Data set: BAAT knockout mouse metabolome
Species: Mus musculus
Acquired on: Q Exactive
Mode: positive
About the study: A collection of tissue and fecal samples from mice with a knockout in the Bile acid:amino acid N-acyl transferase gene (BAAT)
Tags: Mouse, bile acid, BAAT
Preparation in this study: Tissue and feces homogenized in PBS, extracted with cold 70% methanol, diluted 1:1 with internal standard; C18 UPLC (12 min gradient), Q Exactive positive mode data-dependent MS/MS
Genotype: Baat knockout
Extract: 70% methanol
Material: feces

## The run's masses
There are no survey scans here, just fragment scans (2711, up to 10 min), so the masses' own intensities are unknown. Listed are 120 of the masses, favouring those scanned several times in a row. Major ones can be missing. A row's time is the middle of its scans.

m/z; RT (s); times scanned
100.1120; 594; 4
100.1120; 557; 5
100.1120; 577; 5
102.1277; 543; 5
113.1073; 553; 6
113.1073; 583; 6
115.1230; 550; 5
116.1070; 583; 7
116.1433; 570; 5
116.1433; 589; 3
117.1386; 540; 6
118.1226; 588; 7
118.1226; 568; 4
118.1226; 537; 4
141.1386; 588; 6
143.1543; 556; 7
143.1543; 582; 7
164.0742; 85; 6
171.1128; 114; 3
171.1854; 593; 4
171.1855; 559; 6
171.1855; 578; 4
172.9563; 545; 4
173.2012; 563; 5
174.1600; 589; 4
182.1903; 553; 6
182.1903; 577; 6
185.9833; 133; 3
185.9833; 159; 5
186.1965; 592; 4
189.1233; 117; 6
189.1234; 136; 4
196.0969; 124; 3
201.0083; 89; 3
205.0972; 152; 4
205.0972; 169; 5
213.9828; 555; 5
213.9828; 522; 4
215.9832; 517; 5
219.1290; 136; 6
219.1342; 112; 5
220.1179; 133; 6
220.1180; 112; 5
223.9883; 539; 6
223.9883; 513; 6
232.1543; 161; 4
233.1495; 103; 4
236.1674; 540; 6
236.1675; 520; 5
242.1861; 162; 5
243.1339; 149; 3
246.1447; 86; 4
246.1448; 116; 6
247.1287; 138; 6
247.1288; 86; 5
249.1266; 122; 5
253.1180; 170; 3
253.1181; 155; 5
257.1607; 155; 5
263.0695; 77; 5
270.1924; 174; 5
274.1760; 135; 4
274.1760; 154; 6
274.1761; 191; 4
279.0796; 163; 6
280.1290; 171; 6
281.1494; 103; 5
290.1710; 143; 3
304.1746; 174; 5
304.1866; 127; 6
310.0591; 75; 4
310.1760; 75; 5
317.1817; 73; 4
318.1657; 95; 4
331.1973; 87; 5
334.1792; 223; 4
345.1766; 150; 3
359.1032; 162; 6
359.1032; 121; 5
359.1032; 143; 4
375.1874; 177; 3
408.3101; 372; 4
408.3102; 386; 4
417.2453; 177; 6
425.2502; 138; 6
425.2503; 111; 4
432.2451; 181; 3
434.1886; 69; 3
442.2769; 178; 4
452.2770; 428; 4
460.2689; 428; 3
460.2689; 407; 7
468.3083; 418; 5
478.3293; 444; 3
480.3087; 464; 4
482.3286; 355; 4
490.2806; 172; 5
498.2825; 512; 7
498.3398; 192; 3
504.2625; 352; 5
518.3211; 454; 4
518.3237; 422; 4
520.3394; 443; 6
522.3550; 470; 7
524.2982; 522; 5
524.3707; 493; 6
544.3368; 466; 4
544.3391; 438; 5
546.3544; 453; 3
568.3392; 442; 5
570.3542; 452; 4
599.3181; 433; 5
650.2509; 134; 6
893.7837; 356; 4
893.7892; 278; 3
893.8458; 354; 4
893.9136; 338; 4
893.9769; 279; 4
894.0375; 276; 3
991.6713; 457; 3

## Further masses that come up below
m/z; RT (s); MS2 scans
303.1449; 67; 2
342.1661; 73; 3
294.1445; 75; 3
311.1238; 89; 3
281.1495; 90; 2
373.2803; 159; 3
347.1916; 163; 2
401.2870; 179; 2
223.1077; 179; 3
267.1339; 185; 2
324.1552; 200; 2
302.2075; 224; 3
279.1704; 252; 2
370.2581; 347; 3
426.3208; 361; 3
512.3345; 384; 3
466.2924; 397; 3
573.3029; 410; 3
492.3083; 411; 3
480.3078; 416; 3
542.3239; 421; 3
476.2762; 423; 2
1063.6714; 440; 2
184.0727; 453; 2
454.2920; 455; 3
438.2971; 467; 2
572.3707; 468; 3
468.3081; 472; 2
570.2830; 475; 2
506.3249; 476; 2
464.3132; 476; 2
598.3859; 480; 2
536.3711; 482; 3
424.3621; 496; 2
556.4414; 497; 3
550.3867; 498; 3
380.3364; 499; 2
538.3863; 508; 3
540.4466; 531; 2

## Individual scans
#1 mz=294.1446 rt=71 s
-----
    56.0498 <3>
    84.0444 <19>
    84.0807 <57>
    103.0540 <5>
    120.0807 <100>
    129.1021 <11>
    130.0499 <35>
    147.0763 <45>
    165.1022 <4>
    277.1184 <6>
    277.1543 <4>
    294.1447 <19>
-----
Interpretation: Tentative: Phe-Gln (C14H19N3O4, [M+H]+), NC(=O)CCC(NC(=O)C(N)Cc1ccccc1)C(=O)O, or a close isomer. Belongs to Organic acids and derivatives / Carboxylic acids and derivatives.
Assigned peaks: 294.1447 = C14H20N3O4+ precursor; 277.1184 = C14H17N2O4+; 165.1022 = C9H13N2O+; 147.0763 = C5H11N2O3+; 130.0499 = C5H8NO3+; 129.1021 = C6H13N2O+; 120.0807 = C8H10N+; 84.0807 = C5H10N+; 84.0444 = C4H6NO+

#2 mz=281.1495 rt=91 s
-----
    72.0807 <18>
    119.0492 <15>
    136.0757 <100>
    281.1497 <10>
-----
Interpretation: [M+H]+ of Tyrosyl-Valine (C14H20N2O4); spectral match. CC(C)C(NC(=O)C(N)Cc1ccc(O)cc1)C(=O)O. Compound class: Organic acids and derivatives / Carboxylic acids and derivatives.
Assigned peaks: 281.1497 = C14H21N2O4+ precursor; 136.0757 = C8H10NO+ tyrosine immonium; 119.0492 = C8H7O+; 72.0807 = C4H10N+ valine immonium

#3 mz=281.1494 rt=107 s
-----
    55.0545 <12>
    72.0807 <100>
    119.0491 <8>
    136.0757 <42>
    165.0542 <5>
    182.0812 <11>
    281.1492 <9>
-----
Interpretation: Val-Tyr, C14H20N2O4, [M+H]+, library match (level 2). SMILES CC(C)C(N)C(=O)NC(Cc1ccc(O)cc1)C(=O)O No standard was run, so an isomer is possible. Belongs to Carboxylic acids and derivatives.
Assigned peaks: 281.1492 = C14H21N2O4+ precursor; 182.0812 = C9H12NO3+ (*NC(Cc1ccc(O)cc1)C(=O)O); 165.0542 = C9H9O3+ (*C(Cc1ccc(O)cc1)C(=O)O); 136.0757 = C8H10NO+ tyrosine immonium; 119.0491 = C8H7O+; 72.0807 = C4H10N+ valine immonium; 55.0545 = C4H7+

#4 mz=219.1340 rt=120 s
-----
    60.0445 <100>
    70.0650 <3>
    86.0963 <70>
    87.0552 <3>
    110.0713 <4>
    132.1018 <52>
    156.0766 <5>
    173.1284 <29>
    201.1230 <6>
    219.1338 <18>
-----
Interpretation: Serylleucine, C9H18N2O4, [M+H]+, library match (level 2). SMILES CC(C)CC(NC(=O)C(N)CO)C(=O)O A positional isomer or stereoisomer could give the same spectrum. Class: Organic acids and derivatives > Carboxylic acids and derivatives.
Assigned peaks: 219.1338 = C9H19N2O4+ precursor; 201.1230 = C9H17N2O3+; 173.1284 = C8H17N2O2+; 132.1018 = C6H14NO2+; 87.0552 = C3H7N2O+; 86.0963 = C5H12N+; 70.0650 = C4H8N+; 60.0445 = C2H6NO+

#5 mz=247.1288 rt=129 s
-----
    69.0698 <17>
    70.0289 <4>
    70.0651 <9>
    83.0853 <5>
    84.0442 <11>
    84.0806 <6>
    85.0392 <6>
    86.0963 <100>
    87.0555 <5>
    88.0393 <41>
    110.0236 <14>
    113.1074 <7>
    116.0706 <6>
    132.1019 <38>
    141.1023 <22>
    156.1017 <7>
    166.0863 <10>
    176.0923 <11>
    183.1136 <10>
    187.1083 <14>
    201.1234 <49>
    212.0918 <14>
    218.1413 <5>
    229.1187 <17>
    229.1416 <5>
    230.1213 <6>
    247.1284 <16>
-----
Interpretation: Level 3: C10H18N2O5 | [M+H]+ | aspartylleucine or isomer | C(C(C)C)C(NC(=O)C(N)CC(=O)O)C(=O)O. Compound class: Carboxylic acids and derivatives.
Assigned peaks: 247.1284 = C10H19N2O5+ precursor; 229.1187 = C10H17N2O4+; 212.0918 = C10H14NO4+; 201.1234 = C9H17N2O3+; 187.1083 = C8H15N2O3+; 183.1136 = C9H15N2O2+; 166.0863 = C9H12NO2+; 156.1017 = C8H14NO2+; 141.1023 = C7H13N2O+; 132.1019 = C6H14NO2+; 116.0706 = C5H10NO2+; 113.1074 = C6H13N2+; 110.0236 = C5H4NO2+; 88.0393 = C3H6NO2+; 87.0555 = C3H7N2O+; 86.0963 = C5H12N+; 85.0392 = C3H5N2O+; 84.0806 = C5H10N+; 84.0442 = C4H6NO+; 70.0651 = C4H8N+; 70.0289 = C3H4NO+; 69.0698 = C5H9+

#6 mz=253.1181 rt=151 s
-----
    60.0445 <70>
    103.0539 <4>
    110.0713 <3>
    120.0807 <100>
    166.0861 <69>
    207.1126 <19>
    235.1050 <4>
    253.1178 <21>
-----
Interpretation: Tentative: Ser-phe (C12H16N2O4, [M+H]+), NC(CO)C(=O)NC(Cc1ccccc1)C(=O)O, or a close isomer. Compound class: Carboxylic acids and derivatives.
Assigned peaks: 253.1178 = C12H17N2O4+ precursor; 207.1126 = C11H15N2O2+; 166.0861 = C9H12NO2+; 120.0807 = C8H10N+; 60.0445 = C2H6NO+

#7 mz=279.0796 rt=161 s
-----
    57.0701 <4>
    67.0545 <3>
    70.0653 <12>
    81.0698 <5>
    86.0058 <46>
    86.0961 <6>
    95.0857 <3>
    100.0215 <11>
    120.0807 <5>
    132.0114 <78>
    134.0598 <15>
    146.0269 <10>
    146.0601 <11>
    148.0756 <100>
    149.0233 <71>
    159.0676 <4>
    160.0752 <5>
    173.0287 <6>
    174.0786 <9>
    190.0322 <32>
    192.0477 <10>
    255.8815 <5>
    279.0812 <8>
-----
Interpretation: [M+H]+ of C13H14N2O3S, probably O=C(O)C1CSC(Cc2c[nH]c3ccc(O)cc23)N1. (p = 0.71). Class: Carboxylic acids and derivatives.
Candidates for C13H14N2O3S [M+H]+, with the chance of each: O=C(O)C1CSC(Cc2c[nH]c3ccc(O)cc23)N1 (0.71); not listed (0.29)
Assigned peaks: 279.0812 = C13H15N2O3S+ precursor; 192.0477 = C10H10NOS+; 190.0322 = C10H8NOS+; 160.0752 = C10H10NO+; 149.0233 = C8H5O3+; 148.0756 = C9H10NO+ (*Cc1c[nH]c2ccc(O)cc12); 146.0601 = C9H8NO+ (*Cc1c[nH]c2ccc(O)cc12); 146.0269 = C5H8NO2S+ (*CC1NC(C(=O)O)CS1); 134.0598 = C8H8NO+ (*c1c[nH]c2ccc(O)cc12); 132.0114 = C4H6NO2S+ (*C1NC(C(=O)O)CS1); 120.0807 = C8H10N+; 100.0215 = C4H6NS+; 86.0058 = C3H4NS+; 81.0698 = C6H9+; 70.0653 = C4H8N+; 57.0701 = C4H9+

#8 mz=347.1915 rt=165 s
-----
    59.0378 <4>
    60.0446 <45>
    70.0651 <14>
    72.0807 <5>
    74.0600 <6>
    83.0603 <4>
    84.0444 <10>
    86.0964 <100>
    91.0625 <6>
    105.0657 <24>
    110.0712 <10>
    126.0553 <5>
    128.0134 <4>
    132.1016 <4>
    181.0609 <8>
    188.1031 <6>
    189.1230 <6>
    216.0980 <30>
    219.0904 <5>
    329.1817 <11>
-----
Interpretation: Tentatively Ser-Gln-Ile, CCC(C)C(NC(=O)C(CCC(N)=O)NC(=O)C(N)CO)C(=O)O or a related isomer (C14H26N4O6, [M+H]+). (p = 0.52). Class: Carboxylic acids and derivatives.
Candidates for C14H26N4O6 [M+H]+, with the chance of each: Ser-Gln-Ile, CCC(C)C(NC(=O)C(CCC(N)=O)NC(=O)C(N)CO)C(=O)O (0.13); Ser-Gln-Leu, CC(C)CC(NC(=O)C(CCC(N)=O)NC(=O)C(N)CO)C(=O)O (0.10); not listed (0.77)
Assigned peaks: 329.1817 = C14H25N4O5+; 216.0980 = C8H14N3O4+; 189.1230 = C8H17N2O3+; 188.1031 = C7H14N3O3+; 181.0609 = C8H9N2O3+; 132.1016 = C6H14NO2+; 126.0553 = C6H8NO2+; 110.0712 = C5H8N3+; 105.0657 = C3H9N2O2+; 86.0964 = C5H12N+; 84.0444 = C4H6NO+; 83.0603 = C4H7N2+; 74.0600 = C3H8NO+; 72.0807 = C4H10N+; 70.0651 = C4H8N+; 60.0446 = C2H6NO+

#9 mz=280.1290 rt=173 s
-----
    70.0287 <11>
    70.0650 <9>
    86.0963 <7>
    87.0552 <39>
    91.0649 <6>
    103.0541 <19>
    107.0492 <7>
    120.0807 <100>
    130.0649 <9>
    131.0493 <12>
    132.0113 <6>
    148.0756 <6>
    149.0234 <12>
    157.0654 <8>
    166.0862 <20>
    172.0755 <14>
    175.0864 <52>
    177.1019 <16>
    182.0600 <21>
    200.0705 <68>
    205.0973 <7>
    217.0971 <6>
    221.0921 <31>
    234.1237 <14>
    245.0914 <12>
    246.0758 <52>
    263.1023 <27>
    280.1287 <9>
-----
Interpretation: Level 2: asparaginyl-phenylalanine | C13H17N3O4 | [M+H]+ | NC(=O)CC(N)C(=O)NC(Cc1ccccc1)C(=O)O. (Carboxylic acids and derivatives).
Assigned peaks: 280.1287 = C13H18N3O4+ precursor; 263.1023 = C13H15N2O4+; 245.0914 = C13H13N2O3+; 234.1237 = C12H16N3O2+; 221.0921 = C11H13N2O3+ (*C(N)C(=O)NC(Cc1ccccc1)C(=O)O); 217.0971 = C12H13N2O2+; 200.0705 = C12H10NO2+; 182.0600 = C12H8NO+; 177.1019 = C10H13N2O+; 175.0864 = C10H11N2O+; 172.0755 = C11H10NO+; 166.0862 = C9H12NO2+ (*NC(Cc1ccccc1)C(=O)O); 157.0654 = C11H9O+; 149.0234 = C8H5O3+; 131.0493 = C9H7O+; 130.0649 = C9H8N+; 120.0807 = C8H10N+ phenylalanine immonium; 107.0492 = C7H7O+; 103.0541 = C8H7+; 87.0552 = C3H7N2O+; 86.0963 = C5H12N+; 70.0650 = C4H8N+; 70.0287 = C3H4NO+

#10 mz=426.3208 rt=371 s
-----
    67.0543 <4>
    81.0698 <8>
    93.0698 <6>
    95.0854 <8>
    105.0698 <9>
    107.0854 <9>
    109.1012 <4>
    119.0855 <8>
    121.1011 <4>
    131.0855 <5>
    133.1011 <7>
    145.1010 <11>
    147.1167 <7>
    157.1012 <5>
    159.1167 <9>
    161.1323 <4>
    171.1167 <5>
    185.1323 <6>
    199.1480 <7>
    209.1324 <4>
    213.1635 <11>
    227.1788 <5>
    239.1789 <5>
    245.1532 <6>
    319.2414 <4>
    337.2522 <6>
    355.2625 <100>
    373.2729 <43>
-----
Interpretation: Putatively cholic acid (C24H40O5, [M+NH4]+): CC(CCC(=O)O)C1CCC2C3C(O)CC4CC(O)CCC4(C)C3CC(O)C12C Stereochemistry is not determined. Class: Lipids and lipid-like molecules > Steroids and steroid derivatives.
Assigned peaks: 373.2729 = C24H37O3+; 355.2625 = C24H35O2+; 337.2522 = C24H33O+; 227.1788 = C17H23+; 213.1635 = C16H21+; 209.1324 = C16H17+; 199.1480 = C15H19+; 185.1323 = C14H17+; 171.1167 = C13H15+; 161.1323 = C12H17+; 159.1167 = C12H15+; 157.1012 = C12H13+; 147.1167 = C11H15+; 145.1010 = C11H13+; 133.1011 = C10H13+; 131.0855 = C10H11+; 121.1011 = C9H13+; 119.0855 = C9H11+; 109.1012 = C8H13+; 107.0854 = C8H11+; 105.0698 = C8H9+; 95.0854 = C7H11+; 93.0698 = C7H9+; 81.0698 = C6H9+; 67.0543 = C5H7+

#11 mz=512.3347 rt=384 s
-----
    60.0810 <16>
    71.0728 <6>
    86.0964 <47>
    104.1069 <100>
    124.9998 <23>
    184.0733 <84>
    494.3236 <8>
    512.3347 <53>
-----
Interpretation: A weak lead: LPC 16:0;O, C24H50NO8P, [M+H]+. (p = 0.98).
Assigned peaks: 512.3347 = C24H51NO8P+ precursor; 494.3236 = C24H49NO7P+; 184.0733 = C5H15NO4P+; 124.9998 = C2H6O4P+; 104.1069 = C5H14NO+; 86.0964 = C5H12N+; 60.0810 = C3H10N+

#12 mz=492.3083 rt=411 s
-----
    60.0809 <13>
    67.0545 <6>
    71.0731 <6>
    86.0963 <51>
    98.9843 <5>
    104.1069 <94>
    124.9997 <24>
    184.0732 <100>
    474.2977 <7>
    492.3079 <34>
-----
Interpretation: lysophosphatidylcholine; LPC 16:2; C24H46NO7P; [M+H]+. The chain is known only by its carbons and double bonds.
Assigned peaks: 492.3079 = C24H47NO7P+ precursor; 474.2977 = C24H45NO6P+; 184.0732 = C5H15NO4P+; 124.9997 = C2H6O4P+; 104.1069 = C5H14NO+; 98.9843 = H4O4P+; 86.0963 = C5H12N+; 67.0545 = C5H7+; 60.0809 = C3H10N+

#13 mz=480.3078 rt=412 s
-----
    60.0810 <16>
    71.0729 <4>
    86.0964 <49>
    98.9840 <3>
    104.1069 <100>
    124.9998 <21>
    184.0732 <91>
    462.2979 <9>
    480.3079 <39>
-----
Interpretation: LPC 15:1, C23H46NO7P, [M+H]+; lysophosphatidylcholine by its class-specific fragments.
Assigned peaks: 480.3079 = C23H47NO7P+ precursor; 462.2979 = C23H45NO6P+; 184.0732 = C5H15NO4P+; 124.9998 = C2H6O4P+; 104.1069 = C5H14NO+; 86.0964 = C5H12N+; 60.0810 = C3H10N+

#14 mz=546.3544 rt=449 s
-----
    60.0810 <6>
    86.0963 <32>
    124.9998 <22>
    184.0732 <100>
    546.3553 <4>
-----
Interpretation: Level 3: LPC 20:3 | C28H52NO7P | [M+H]+. The chain is known only by its carbons and double bonds.
Assigned peaks: 546.3553 = C28H53NO7P+ precursor; 184.0732 = C5H15NO4P+; 124.9998 = C2H6O4P+; 86.0963 = C5H12N+; 60.0810 = C3H10N+

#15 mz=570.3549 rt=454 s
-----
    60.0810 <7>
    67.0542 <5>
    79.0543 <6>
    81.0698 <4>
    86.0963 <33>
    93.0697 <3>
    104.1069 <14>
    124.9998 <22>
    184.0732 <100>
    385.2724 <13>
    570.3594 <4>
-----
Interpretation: Level 3: LPC 22:5 | C30H52NO7P | [M+H]+.
Assigned peaks: 570.3594 = C30H53NO7P+ precursor; 184.0732 = C5H15NO4P+; 124.9998 = C2H6O4P+; 104.1069 = C5H14NO+; 86.0963 = C5H12N+; 79.0543 = C6H7+; 67.0542 = C5H7+; 60.0810 = C3H10N+

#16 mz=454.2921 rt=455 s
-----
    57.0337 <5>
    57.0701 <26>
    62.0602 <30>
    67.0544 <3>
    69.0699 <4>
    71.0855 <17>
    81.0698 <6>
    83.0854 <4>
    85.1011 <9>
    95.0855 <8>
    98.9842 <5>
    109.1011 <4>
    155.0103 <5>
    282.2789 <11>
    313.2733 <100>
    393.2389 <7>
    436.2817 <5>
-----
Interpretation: Lipid: LPE 16:0 (C21H44NO7P, [M+H]+). Branching and the place of the chain on the backbone are not determined.
Assigned peaks: 436.2817 = C21H43NO6P+; 393.2389 = C19H38O6P+; 313.2733 = C19H37O3+; 282.2789 = C18H36NO+; 155.0103 = C3H8O5P+; 109.1011 = C8H13+; 98.9842 = H4O4P+; 95.0855 = C7H11+; 85.1011 = C6H13+; 81.0698 = C6H9+; 71.0855 = C5H11+; 62.0602 = C2H8NO+; 57.0701 = C4H9+; 57.0337 = C3H5O+

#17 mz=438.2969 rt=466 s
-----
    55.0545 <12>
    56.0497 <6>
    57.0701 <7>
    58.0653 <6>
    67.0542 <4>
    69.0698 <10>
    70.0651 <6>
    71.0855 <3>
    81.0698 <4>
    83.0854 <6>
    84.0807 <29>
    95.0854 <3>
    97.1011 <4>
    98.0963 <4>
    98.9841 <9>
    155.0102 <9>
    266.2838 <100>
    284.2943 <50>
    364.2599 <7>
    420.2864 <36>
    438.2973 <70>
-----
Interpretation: Level 3: C21H44NO6P | [M+H]+ | LPE O-16:1 or isomer. Belongs to ether lysophosphatidylethanolamine.
Assigned peaks: 438.2973 = C21H45NO6P+ precursor; 420.2864 = C21H43NO5P+; 364.2599 = C18H39NO4P+; 284.2943 = C18H38NO+; 266.2838 = C18H36N+; 155.0102 = C3H8O5P+; 98.9841 = H4O4P+; 98.0963 = C6H12N+; 97.1011 = C7H13+; 95.0854 = C7H11+; 84.0807 = C5H10N+; 83.0854 = C6H11+; 81.0698 = C6H9+

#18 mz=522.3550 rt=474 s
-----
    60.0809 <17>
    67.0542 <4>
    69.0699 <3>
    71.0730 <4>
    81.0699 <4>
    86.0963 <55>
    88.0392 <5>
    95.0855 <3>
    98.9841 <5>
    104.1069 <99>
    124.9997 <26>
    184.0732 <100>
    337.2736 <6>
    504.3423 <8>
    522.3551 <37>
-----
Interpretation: lysophosphatidylcholine; LPC 18:1; C26H52NO7P; [M+H]+.
Assigned peaks: 522.3551 = C26H53NO7P+ precursor; 337.2736 = C21H37O3+; 184.0732 = C5H15NO4P+; 124.9997 = C2H6O4P+; 104.1069 = C5H14NO+; 98.9841 = H4O4P+; 88.0392 = C3H6NO2+; 86.0963 = C5H12N+; 60.0809 = C3H10N+

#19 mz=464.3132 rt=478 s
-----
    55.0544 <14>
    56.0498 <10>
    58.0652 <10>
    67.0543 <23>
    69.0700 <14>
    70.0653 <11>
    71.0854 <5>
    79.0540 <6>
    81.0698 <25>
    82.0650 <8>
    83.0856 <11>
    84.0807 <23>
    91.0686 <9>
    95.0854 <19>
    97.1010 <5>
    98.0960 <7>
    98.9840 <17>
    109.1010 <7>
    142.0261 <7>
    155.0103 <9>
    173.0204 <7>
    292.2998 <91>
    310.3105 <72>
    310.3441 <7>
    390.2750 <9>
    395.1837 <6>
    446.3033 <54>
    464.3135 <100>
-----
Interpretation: Level 3: C23H46NO6P | [M+H]+ | LPE O-18:2 or isomer. (ether lysophosphatidylethanolamine).
Assigned peaks: 464.3135 = C23H47NO6P+ precursor; 310.3105 = C20H40NO+; 292.2998 = C20H38N+; 173.0204 = C3H10O6P+; 155.0103 = C3H8O5P+; 142.0261 = C2H9NO4P+; 109.1010 = C8H13+; 98.9840 = H4O4P+; 97.1010 = C7H13+; 95.0854 = C7H11+; 84.0807 = C5H10N+; 83.0856 = C6H11+; 82.0650 = C5H8N+; 81.0698 = C6H9+; 79.0540 = C6H7+; 71.0854 = C5H11+; 70.0653 = C4H8N+

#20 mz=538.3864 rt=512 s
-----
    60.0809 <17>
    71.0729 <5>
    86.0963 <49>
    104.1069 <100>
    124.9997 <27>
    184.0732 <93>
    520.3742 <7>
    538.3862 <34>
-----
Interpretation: Fragments are those of a lysophosphatidylcholine. Mass fits LPC 19:0, C27H56NO7P, as [M+H]+.
Assigned peaks: 538.3862 = C27H57NO7P+ precursor; 520.3742 = C27H55NO6P+; 184.0732 = C5H15NO4P+; 124.9997 = C2H6O4P+; 104.1069 = C5H14NO+; 86.0963 = C5H12N+; 60.0809 = C3H10N+

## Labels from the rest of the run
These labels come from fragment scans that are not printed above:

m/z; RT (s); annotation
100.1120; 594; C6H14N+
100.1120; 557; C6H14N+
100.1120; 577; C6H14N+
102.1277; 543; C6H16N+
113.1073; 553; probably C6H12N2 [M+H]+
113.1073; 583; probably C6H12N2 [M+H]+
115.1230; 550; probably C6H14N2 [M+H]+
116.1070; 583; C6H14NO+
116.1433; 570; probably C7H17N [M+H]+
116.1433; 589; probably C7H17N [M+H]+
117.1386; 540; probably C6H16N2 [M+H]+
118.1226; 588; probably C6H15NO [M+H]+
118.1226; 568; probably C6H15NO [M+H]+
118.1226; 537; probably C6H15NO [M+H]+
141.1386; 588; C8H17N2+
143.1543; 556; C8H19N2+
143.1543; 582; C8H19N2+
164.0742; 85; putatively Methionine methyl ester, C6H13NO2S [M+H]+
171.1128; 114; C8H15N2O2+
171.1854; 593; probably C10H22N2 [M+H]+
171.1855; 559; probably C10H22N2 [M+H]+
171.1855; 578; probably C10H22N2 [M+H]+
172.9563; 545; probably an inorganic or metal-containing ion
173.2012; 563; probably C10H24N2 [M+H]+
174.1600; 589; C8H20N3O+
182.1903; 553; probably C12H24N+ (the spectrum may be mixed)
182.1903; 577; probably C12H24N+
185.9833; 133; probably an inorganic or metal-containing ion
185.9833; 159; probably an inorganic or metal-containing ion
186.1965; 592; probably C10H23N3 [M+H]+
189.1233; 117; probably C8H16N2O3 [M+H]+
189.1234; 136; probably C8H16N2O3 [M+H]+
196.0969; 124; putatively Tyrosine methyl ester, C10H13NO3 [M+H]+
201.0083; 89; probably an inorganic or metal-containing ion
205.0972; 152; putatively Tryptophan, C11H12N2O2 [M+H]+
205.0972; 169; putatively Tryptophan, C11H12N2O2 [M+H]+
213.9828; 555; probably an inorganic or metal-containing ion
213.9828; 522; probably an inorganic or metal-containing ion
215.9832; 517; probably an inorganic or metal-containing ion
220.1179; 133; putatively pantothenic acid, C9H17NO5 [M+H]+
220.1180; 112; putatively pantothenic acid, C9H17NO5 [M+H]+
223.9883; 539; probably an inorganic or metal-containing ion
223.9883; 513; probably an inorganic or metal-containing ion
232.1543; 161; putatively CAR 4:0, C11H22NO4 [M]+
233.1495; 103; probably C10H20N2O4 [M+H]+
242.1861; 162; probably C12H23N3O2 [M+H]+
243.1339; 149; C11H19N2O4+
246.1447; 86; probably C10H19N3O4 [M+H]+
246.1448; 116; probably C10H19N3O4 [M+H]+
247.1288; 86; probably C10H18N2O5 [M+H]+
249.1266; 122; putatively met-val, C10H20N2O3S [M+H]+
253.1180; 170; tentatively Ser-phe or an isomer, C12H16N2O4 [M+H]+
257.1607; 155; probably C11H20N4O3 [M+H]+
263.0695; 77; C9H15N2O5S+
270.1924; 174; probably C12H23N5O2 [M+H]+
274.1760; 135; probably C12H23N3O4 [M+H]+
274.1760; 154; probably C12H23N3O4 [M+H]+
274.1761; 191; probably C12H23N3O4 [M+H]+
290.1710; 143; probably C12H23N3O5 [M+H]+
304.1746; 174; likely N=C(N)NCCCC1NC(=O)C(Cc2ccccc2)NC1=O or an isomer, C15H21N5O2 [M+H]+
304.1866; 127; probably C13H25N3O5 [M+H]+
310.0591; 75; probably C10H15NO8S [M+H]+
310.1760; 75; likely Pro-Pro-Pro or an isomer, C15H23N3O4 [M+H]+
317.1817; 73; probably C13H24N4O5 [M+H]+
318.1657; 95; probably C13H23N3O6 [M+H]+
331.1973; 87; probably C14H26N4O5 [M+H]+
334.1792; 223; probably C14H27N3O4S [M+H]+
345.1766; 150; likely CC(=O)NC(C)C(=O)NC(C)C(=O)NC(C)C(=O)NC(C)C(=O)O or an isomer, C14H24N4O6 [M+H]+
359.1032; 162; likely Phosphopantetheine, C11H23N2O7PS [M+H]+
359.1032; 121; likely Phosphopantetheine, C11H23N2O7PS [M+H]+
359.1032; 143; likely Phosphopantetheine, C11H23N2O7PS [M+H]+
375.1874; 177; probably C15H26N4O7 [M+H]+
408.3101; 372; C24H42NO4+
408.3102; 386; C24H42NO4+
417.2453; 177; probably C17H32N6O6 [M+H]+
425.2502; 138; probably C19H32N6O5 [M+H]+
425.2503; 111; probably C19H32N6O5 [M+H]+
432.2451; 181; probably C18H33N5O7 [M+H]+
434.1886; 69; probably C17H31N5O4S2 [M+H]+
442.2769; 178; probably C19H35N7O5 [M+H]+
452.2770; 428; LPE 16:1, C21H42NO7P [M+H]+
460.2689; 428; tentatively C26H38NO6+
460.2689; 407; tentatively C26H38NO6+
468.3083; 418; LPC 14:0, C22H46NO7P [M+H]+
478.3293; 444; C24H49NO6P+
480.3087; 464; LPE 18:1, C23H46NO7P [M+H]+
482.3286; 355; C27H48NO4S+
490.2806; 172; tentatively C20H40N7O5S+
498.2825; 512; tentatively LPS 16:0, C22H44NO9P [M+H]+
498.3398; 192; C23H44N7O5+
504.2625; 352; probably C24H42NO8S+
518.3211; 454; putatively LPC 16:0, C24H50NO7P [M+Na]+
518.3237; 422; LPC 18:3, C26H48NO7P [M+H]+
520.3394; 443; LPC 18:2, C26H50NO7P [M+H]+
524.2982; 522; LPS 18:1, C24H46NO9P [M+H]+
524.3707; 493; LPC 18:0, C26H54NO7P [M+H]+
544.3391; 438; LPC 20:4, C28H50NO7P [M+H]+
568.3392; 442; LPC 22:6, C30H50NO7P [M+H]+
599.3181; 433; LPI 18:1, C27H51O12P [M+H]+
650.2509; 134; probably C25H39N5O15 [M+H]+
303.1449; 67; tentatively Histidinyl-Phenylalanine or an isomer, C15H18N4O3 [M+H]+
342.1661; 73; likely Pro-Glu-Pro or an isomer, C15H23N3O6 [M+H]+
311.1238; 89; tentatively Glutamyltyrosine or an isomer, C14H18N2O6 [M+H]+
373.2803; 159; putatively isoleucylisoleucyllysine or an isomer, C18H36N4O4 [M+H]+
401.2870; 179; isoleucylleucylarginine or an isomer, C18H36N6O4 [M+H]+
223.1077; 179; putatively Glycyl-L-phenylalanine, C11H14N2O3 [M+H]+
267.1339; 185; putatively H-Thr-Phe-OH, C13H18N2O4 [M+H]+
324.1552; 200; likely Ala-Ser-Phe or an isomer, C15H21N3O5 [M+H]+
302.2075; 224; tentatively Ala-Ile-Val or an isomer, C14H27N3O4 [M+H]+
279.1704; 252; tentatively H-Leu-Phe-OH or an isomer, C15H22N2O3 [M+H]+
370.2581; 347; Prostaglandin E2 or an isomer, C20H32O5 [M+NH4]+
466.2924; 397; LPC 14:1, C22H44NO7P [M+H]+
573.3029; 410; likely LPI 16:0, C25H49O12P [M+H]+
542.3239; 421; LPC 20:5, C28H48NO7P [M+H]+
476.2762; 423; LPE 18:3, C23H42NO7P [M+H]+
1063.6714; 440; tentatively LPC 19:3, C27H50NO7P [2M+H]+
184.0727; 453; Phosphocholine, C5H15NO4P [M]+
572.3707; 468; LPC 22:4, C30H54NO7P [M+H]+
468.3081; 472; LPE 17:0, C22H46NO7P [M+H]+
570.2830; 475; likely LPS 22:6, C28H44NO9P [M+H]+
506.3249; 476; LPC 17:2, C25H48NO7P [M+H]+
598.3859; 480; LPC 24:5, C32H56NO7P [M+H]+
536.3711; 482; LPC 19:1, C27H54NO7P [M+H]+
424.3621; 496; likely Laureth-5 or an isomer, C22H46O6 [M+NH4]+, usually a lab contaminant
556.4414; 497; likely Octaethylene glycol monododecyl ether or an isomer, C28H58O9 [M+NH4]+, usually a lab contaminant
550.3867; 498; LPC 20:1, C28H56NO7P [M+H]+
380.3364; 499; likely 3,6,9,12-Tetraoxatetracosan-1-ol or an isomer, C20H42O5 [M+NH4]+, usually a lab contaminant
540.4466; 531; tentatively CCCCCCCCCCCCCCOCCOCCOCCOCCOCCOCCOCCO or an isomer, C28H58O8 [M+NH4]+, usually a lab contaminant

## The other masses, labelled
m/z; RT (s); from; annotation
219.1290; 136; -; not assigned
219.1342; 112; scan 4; putatively Serylleucine or an isomer, C9H18N2O4 [M+H]+
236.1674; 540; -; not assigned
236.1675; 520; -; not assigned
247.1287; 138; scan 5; tentatively aspartylleucine or an isomer, C10H18N2O5 [M+H]+
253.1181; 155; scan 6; tentatively Ser-phe or an isomer, C12H16N2O4 [M+H]+
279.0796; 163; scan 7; likely O=C(O)C1CSC(Cc2c[nH]c3ccc(O)cc23)N1, C13H14N2O3S [M+H]+
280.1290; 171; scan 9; putatively asparaginyl-phenylalanine, C13H17N3O4 [M+H]+
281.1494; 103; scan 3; putatively Val-Tyr, C14H20N2O4 [M+H]+
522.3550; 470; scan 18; LPC 18:1, C26H52NO7P [M+H]+
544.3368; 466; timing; probably [M+Na]+ of the molecule that gives 522.3550 (LPC 18:1)
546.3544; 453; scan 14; LPC 20:3, C28H52NO7P [M+H]+
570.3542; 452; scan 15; LPC 22:5, C30H52NO7P [M+H]+
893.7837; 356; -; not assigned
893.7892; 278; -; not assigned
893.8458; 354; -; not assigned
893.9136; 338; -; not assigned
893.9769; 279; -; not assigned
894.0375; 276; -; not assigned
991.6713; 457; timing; probably [2M+H]+ of the molecule that gives 518.3211 (putatively LPC 16:0)
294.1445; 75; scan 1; tentatively Phe-Gln or an isomer, C14H19N3O4 [M+H]+
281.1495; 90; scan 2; putatively Tyrosyl-Valine, C14H20N2O4 [M+H]+
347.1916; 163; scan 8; tentatively Ser-Gln-Ile or an isomer, C14H26N4O6 [M+H]+
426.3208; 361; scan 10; putatively cholic acid, C24H40O5 [M+NH4]+
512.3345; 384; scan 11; tentatively LPC 16:0;O, C24H50NO8P [M+H]+
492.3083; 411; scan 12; LPC 16:2, C24H46NO7P [M+H]+
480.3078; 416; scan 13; LPC 15:1, C23H46NO7P [M+H]+
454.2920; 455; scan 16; LPE 16:0, C21H44NO7P [M+H]+
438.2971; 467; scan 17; tentatively LPE O-16:1 or an isomer, C21H44NO6P [M+H]+
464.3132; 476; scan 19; tentatively LPE O-18:2 or an isomer, C23H46NO6P [M+H]+
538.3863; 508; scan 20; LPC 19:0, C27H56NO7P [M+H]+

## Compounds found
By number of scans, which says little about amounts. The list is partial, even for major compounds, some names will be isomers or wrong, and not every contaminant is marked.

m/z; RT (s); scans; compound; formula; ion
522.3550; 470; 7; LPC 18:1; C26H52NO7P; [M+H]+
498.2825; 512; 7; tentatively LPS 16:0; C22H44NO9P; [M+H]+
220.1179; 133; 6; putatively pantothenic acid; C9H17NO5; [M+H]+
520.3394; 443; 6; LPC 18:2; C26H50NO7P; [M+H]+
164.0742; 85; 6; putatively Methionine methyl ester; C6H13NO2S; [M+H]+
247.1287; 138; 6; tentatively aspartylleucine or an isomer; C10H18N2O5; [M+H]+
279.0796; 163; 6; likely O=C(O)C1CSC(Cc2c[nH]c3ccc(O)cc23)N1; C13H14N2O3S; [M+H]+
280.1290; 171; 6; putatively asparaginyl-phenylalanine; C13H17N3O4; [M+H]+
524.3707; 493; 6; LPC 18:0; C26H54NO7P; [M+H]+
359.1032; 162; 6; likely Phosphopantetheine; C11H23N2O7PS; [M+H]+
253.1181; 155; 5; tentatively Ser-phe or an isomer; C12H16N2O4; [M+H]+
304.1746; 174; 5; likely N=C(N)NCCCC1NC(=O)C(Cc2ccccc2)NC1=O or an isomer; C15H21N5O2; [M+H]+
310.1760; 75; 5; likely Pro-Pro-Pro or an isomer; C15H23N3O4; [M+H]+
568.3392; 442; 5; LPC 22:6; C30H50NO7P; [M+H]+
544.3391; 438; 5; LPC 20:4; C28H50NO7P; [M+H]+
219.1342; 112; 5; putatively Serylleucine or an isomer; C9H18N2O4; [M+H]+
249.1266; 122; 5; putatively met-val; C10H20N2O3S; [M+H]+
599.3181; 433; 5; LPI 18:1; C27H51O12P; [M+H]+
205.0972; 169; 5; putatively Tryptophan; C11H12N2O2; [M+H]+
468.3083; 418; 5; LPC 14:0; C22H46NO7P; [M+H]+
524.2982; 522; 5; LPS 18:1; C24H46NO9P; [M+H]+
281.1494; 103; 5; putatively Val-Tyr; C14H20N2O4; [M+H]+
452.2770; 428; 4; LPE 16:1; C21H42NO7P; [M+H]+
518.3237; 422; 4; LPC 18:3; C26H48NO7P; [M+H]+
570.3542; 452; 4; LPC 22:5; C30H52NO7P; [M+H]+
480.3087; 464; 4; LPE 18:1; C23H46NO7P; [M+H]+
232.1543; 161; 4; putatively CAR 4:0; C11H22NO4; [M]+
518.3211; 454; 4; putatively LPC 16:0; C24H50NO7P; [M+Na]+
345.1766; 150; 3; likely CC(=O)NC(C)C(=O)NC(C)C(=O)NC(C)C(=O)NC(C)C(=O)O or an isomer; C14H24N4O6; [M+H]+
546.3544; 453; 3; LPC 20:3; C28H52NO7P; [M+H]+
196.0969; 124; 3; putatively Tyrosine methyl ester; C10H13NO3; [M+H]+
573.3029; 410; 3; likely LPI 16:0; C25H49O12P; [M+H]+
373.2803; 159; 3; putatively isoleucylisoleucyllysine or an isomer; C18H36N4O4; [M+H]+
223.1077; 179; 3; putatively Glycyl-L-phenylalanine; C11H14N2O3; [M+H]+
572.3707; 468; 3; LPC 22:4; C30H54NO7P; [M+H]+
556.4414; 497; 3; likely Octaethylene glycol monododecyl ether or an isomer, usually a lab contaminant; C28H58O9; [M+NH4]+
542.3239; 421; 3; LPC 20:5; C28H48NO7P; [M+H]+
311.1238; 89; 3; tentatively Glutamyltyrosine or an isomer; C14H18N2O6; [M+H]+
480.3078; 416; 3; LPC 15:1; C23H46NO7P; [M+H]+
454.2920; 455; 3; LPE 16:0; C21H44NO7P; [M+H]+
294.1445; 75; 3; tentatively Phe-Gln or an isomer; C14H19N3O4; [M+H]+
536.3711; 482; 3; LPC 19:1; C27H54NO7P; [M+H]+
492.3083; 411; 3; LPC 16:2; C24H46NO7P; [M+H]+
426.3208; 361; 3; putatively cholic acid; C24H40O5; [M+NH4]+
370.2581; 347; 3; Prostaglandin E2 or an isomer; C20H32O5; [M+NH4]+
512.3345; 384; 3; tentatively LPC 16:0;O; C24H50NO8P; [M+H]+
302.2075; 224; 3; tentatively Ala-Ile-Val or an isomer; C14H27N3O4; [M+H]+
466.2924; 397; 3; LPC 14:1; C22H44NO7P; [M+H]+
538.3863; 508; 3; LPC 19:0; C27H56NO7P; [M+H]+
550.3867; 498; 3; LPC 20:1; C28H56NO7P; [M+H]+
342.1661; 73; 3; likely Pro-Glu-Pro or an isomer; C15H23N3O6; [M+H]+
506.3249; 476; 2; LPC 17:2; C25H48NO7P; [M+H]+
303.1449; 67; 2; tentatively Histidinyl-Phenylalanine or an isomer; C15H18N4O3; [M+H]+
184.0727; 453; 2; Phosphocholine; C5H15NO4P; [M]+
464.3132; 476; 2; tentatively LPE O-18:2 or an isomer; C23H46NO6P; [M+H]+
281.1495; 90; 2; putatively Tyrosyl-Valine; C14H20N2O4; [M+H]+
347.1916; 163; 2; tentatively Ser-Gln-Ile or an isomer; C14H26N4O6; [M+H]+
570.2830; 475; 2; likely LPS 22:6; C28H44NO9P; [M+H]+
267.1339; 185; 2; putatively H-Thr-Phe-OH; C13H18N2O4; [M+H]+
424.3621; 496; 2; likely Laureth-5 or an isomer, usually a lab contaminant; C22H46O6; [M+NH4]+
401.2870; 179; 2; isoleucylleucylarginine or an isomer; C18H36N6O4; [M+H]+
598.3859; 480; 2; LPC 24:5; C32H56NO7P; [M+H]+
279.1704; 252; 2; tentatively H-Leu-Phe-OH or an isomer; C15H22N2O3; [M+H]+
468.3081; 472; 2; LPE 17:0; C22H46NO7P; [M+H]+
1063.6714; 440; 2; tentatively LPC 19:3; C27H50NO7P; [2M+H]+
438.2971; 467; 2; tentatively LPE O-16:1 or an isomer; C21H44NO6P; [M+H]+
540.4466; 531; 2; tentatively CCCCCCCCCCCCCCOCCOCCOCCOCCOCCOCCOCCO or an isomer, usually a lab contaminant; C28H58O8; [M+NH4]+
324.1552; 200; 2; likely Ala-Ser-Phe or an isomer; C15H21N3O5; [M+H]+
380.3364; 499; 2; likely 3,6,9,12-Tetraoxatetracosan-1-ol or an isomer, usually a lab contaminant; C20H42O5; [M+NH4]+
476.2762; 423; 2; LPE 18:3; C23H42NO7P; [M+H]+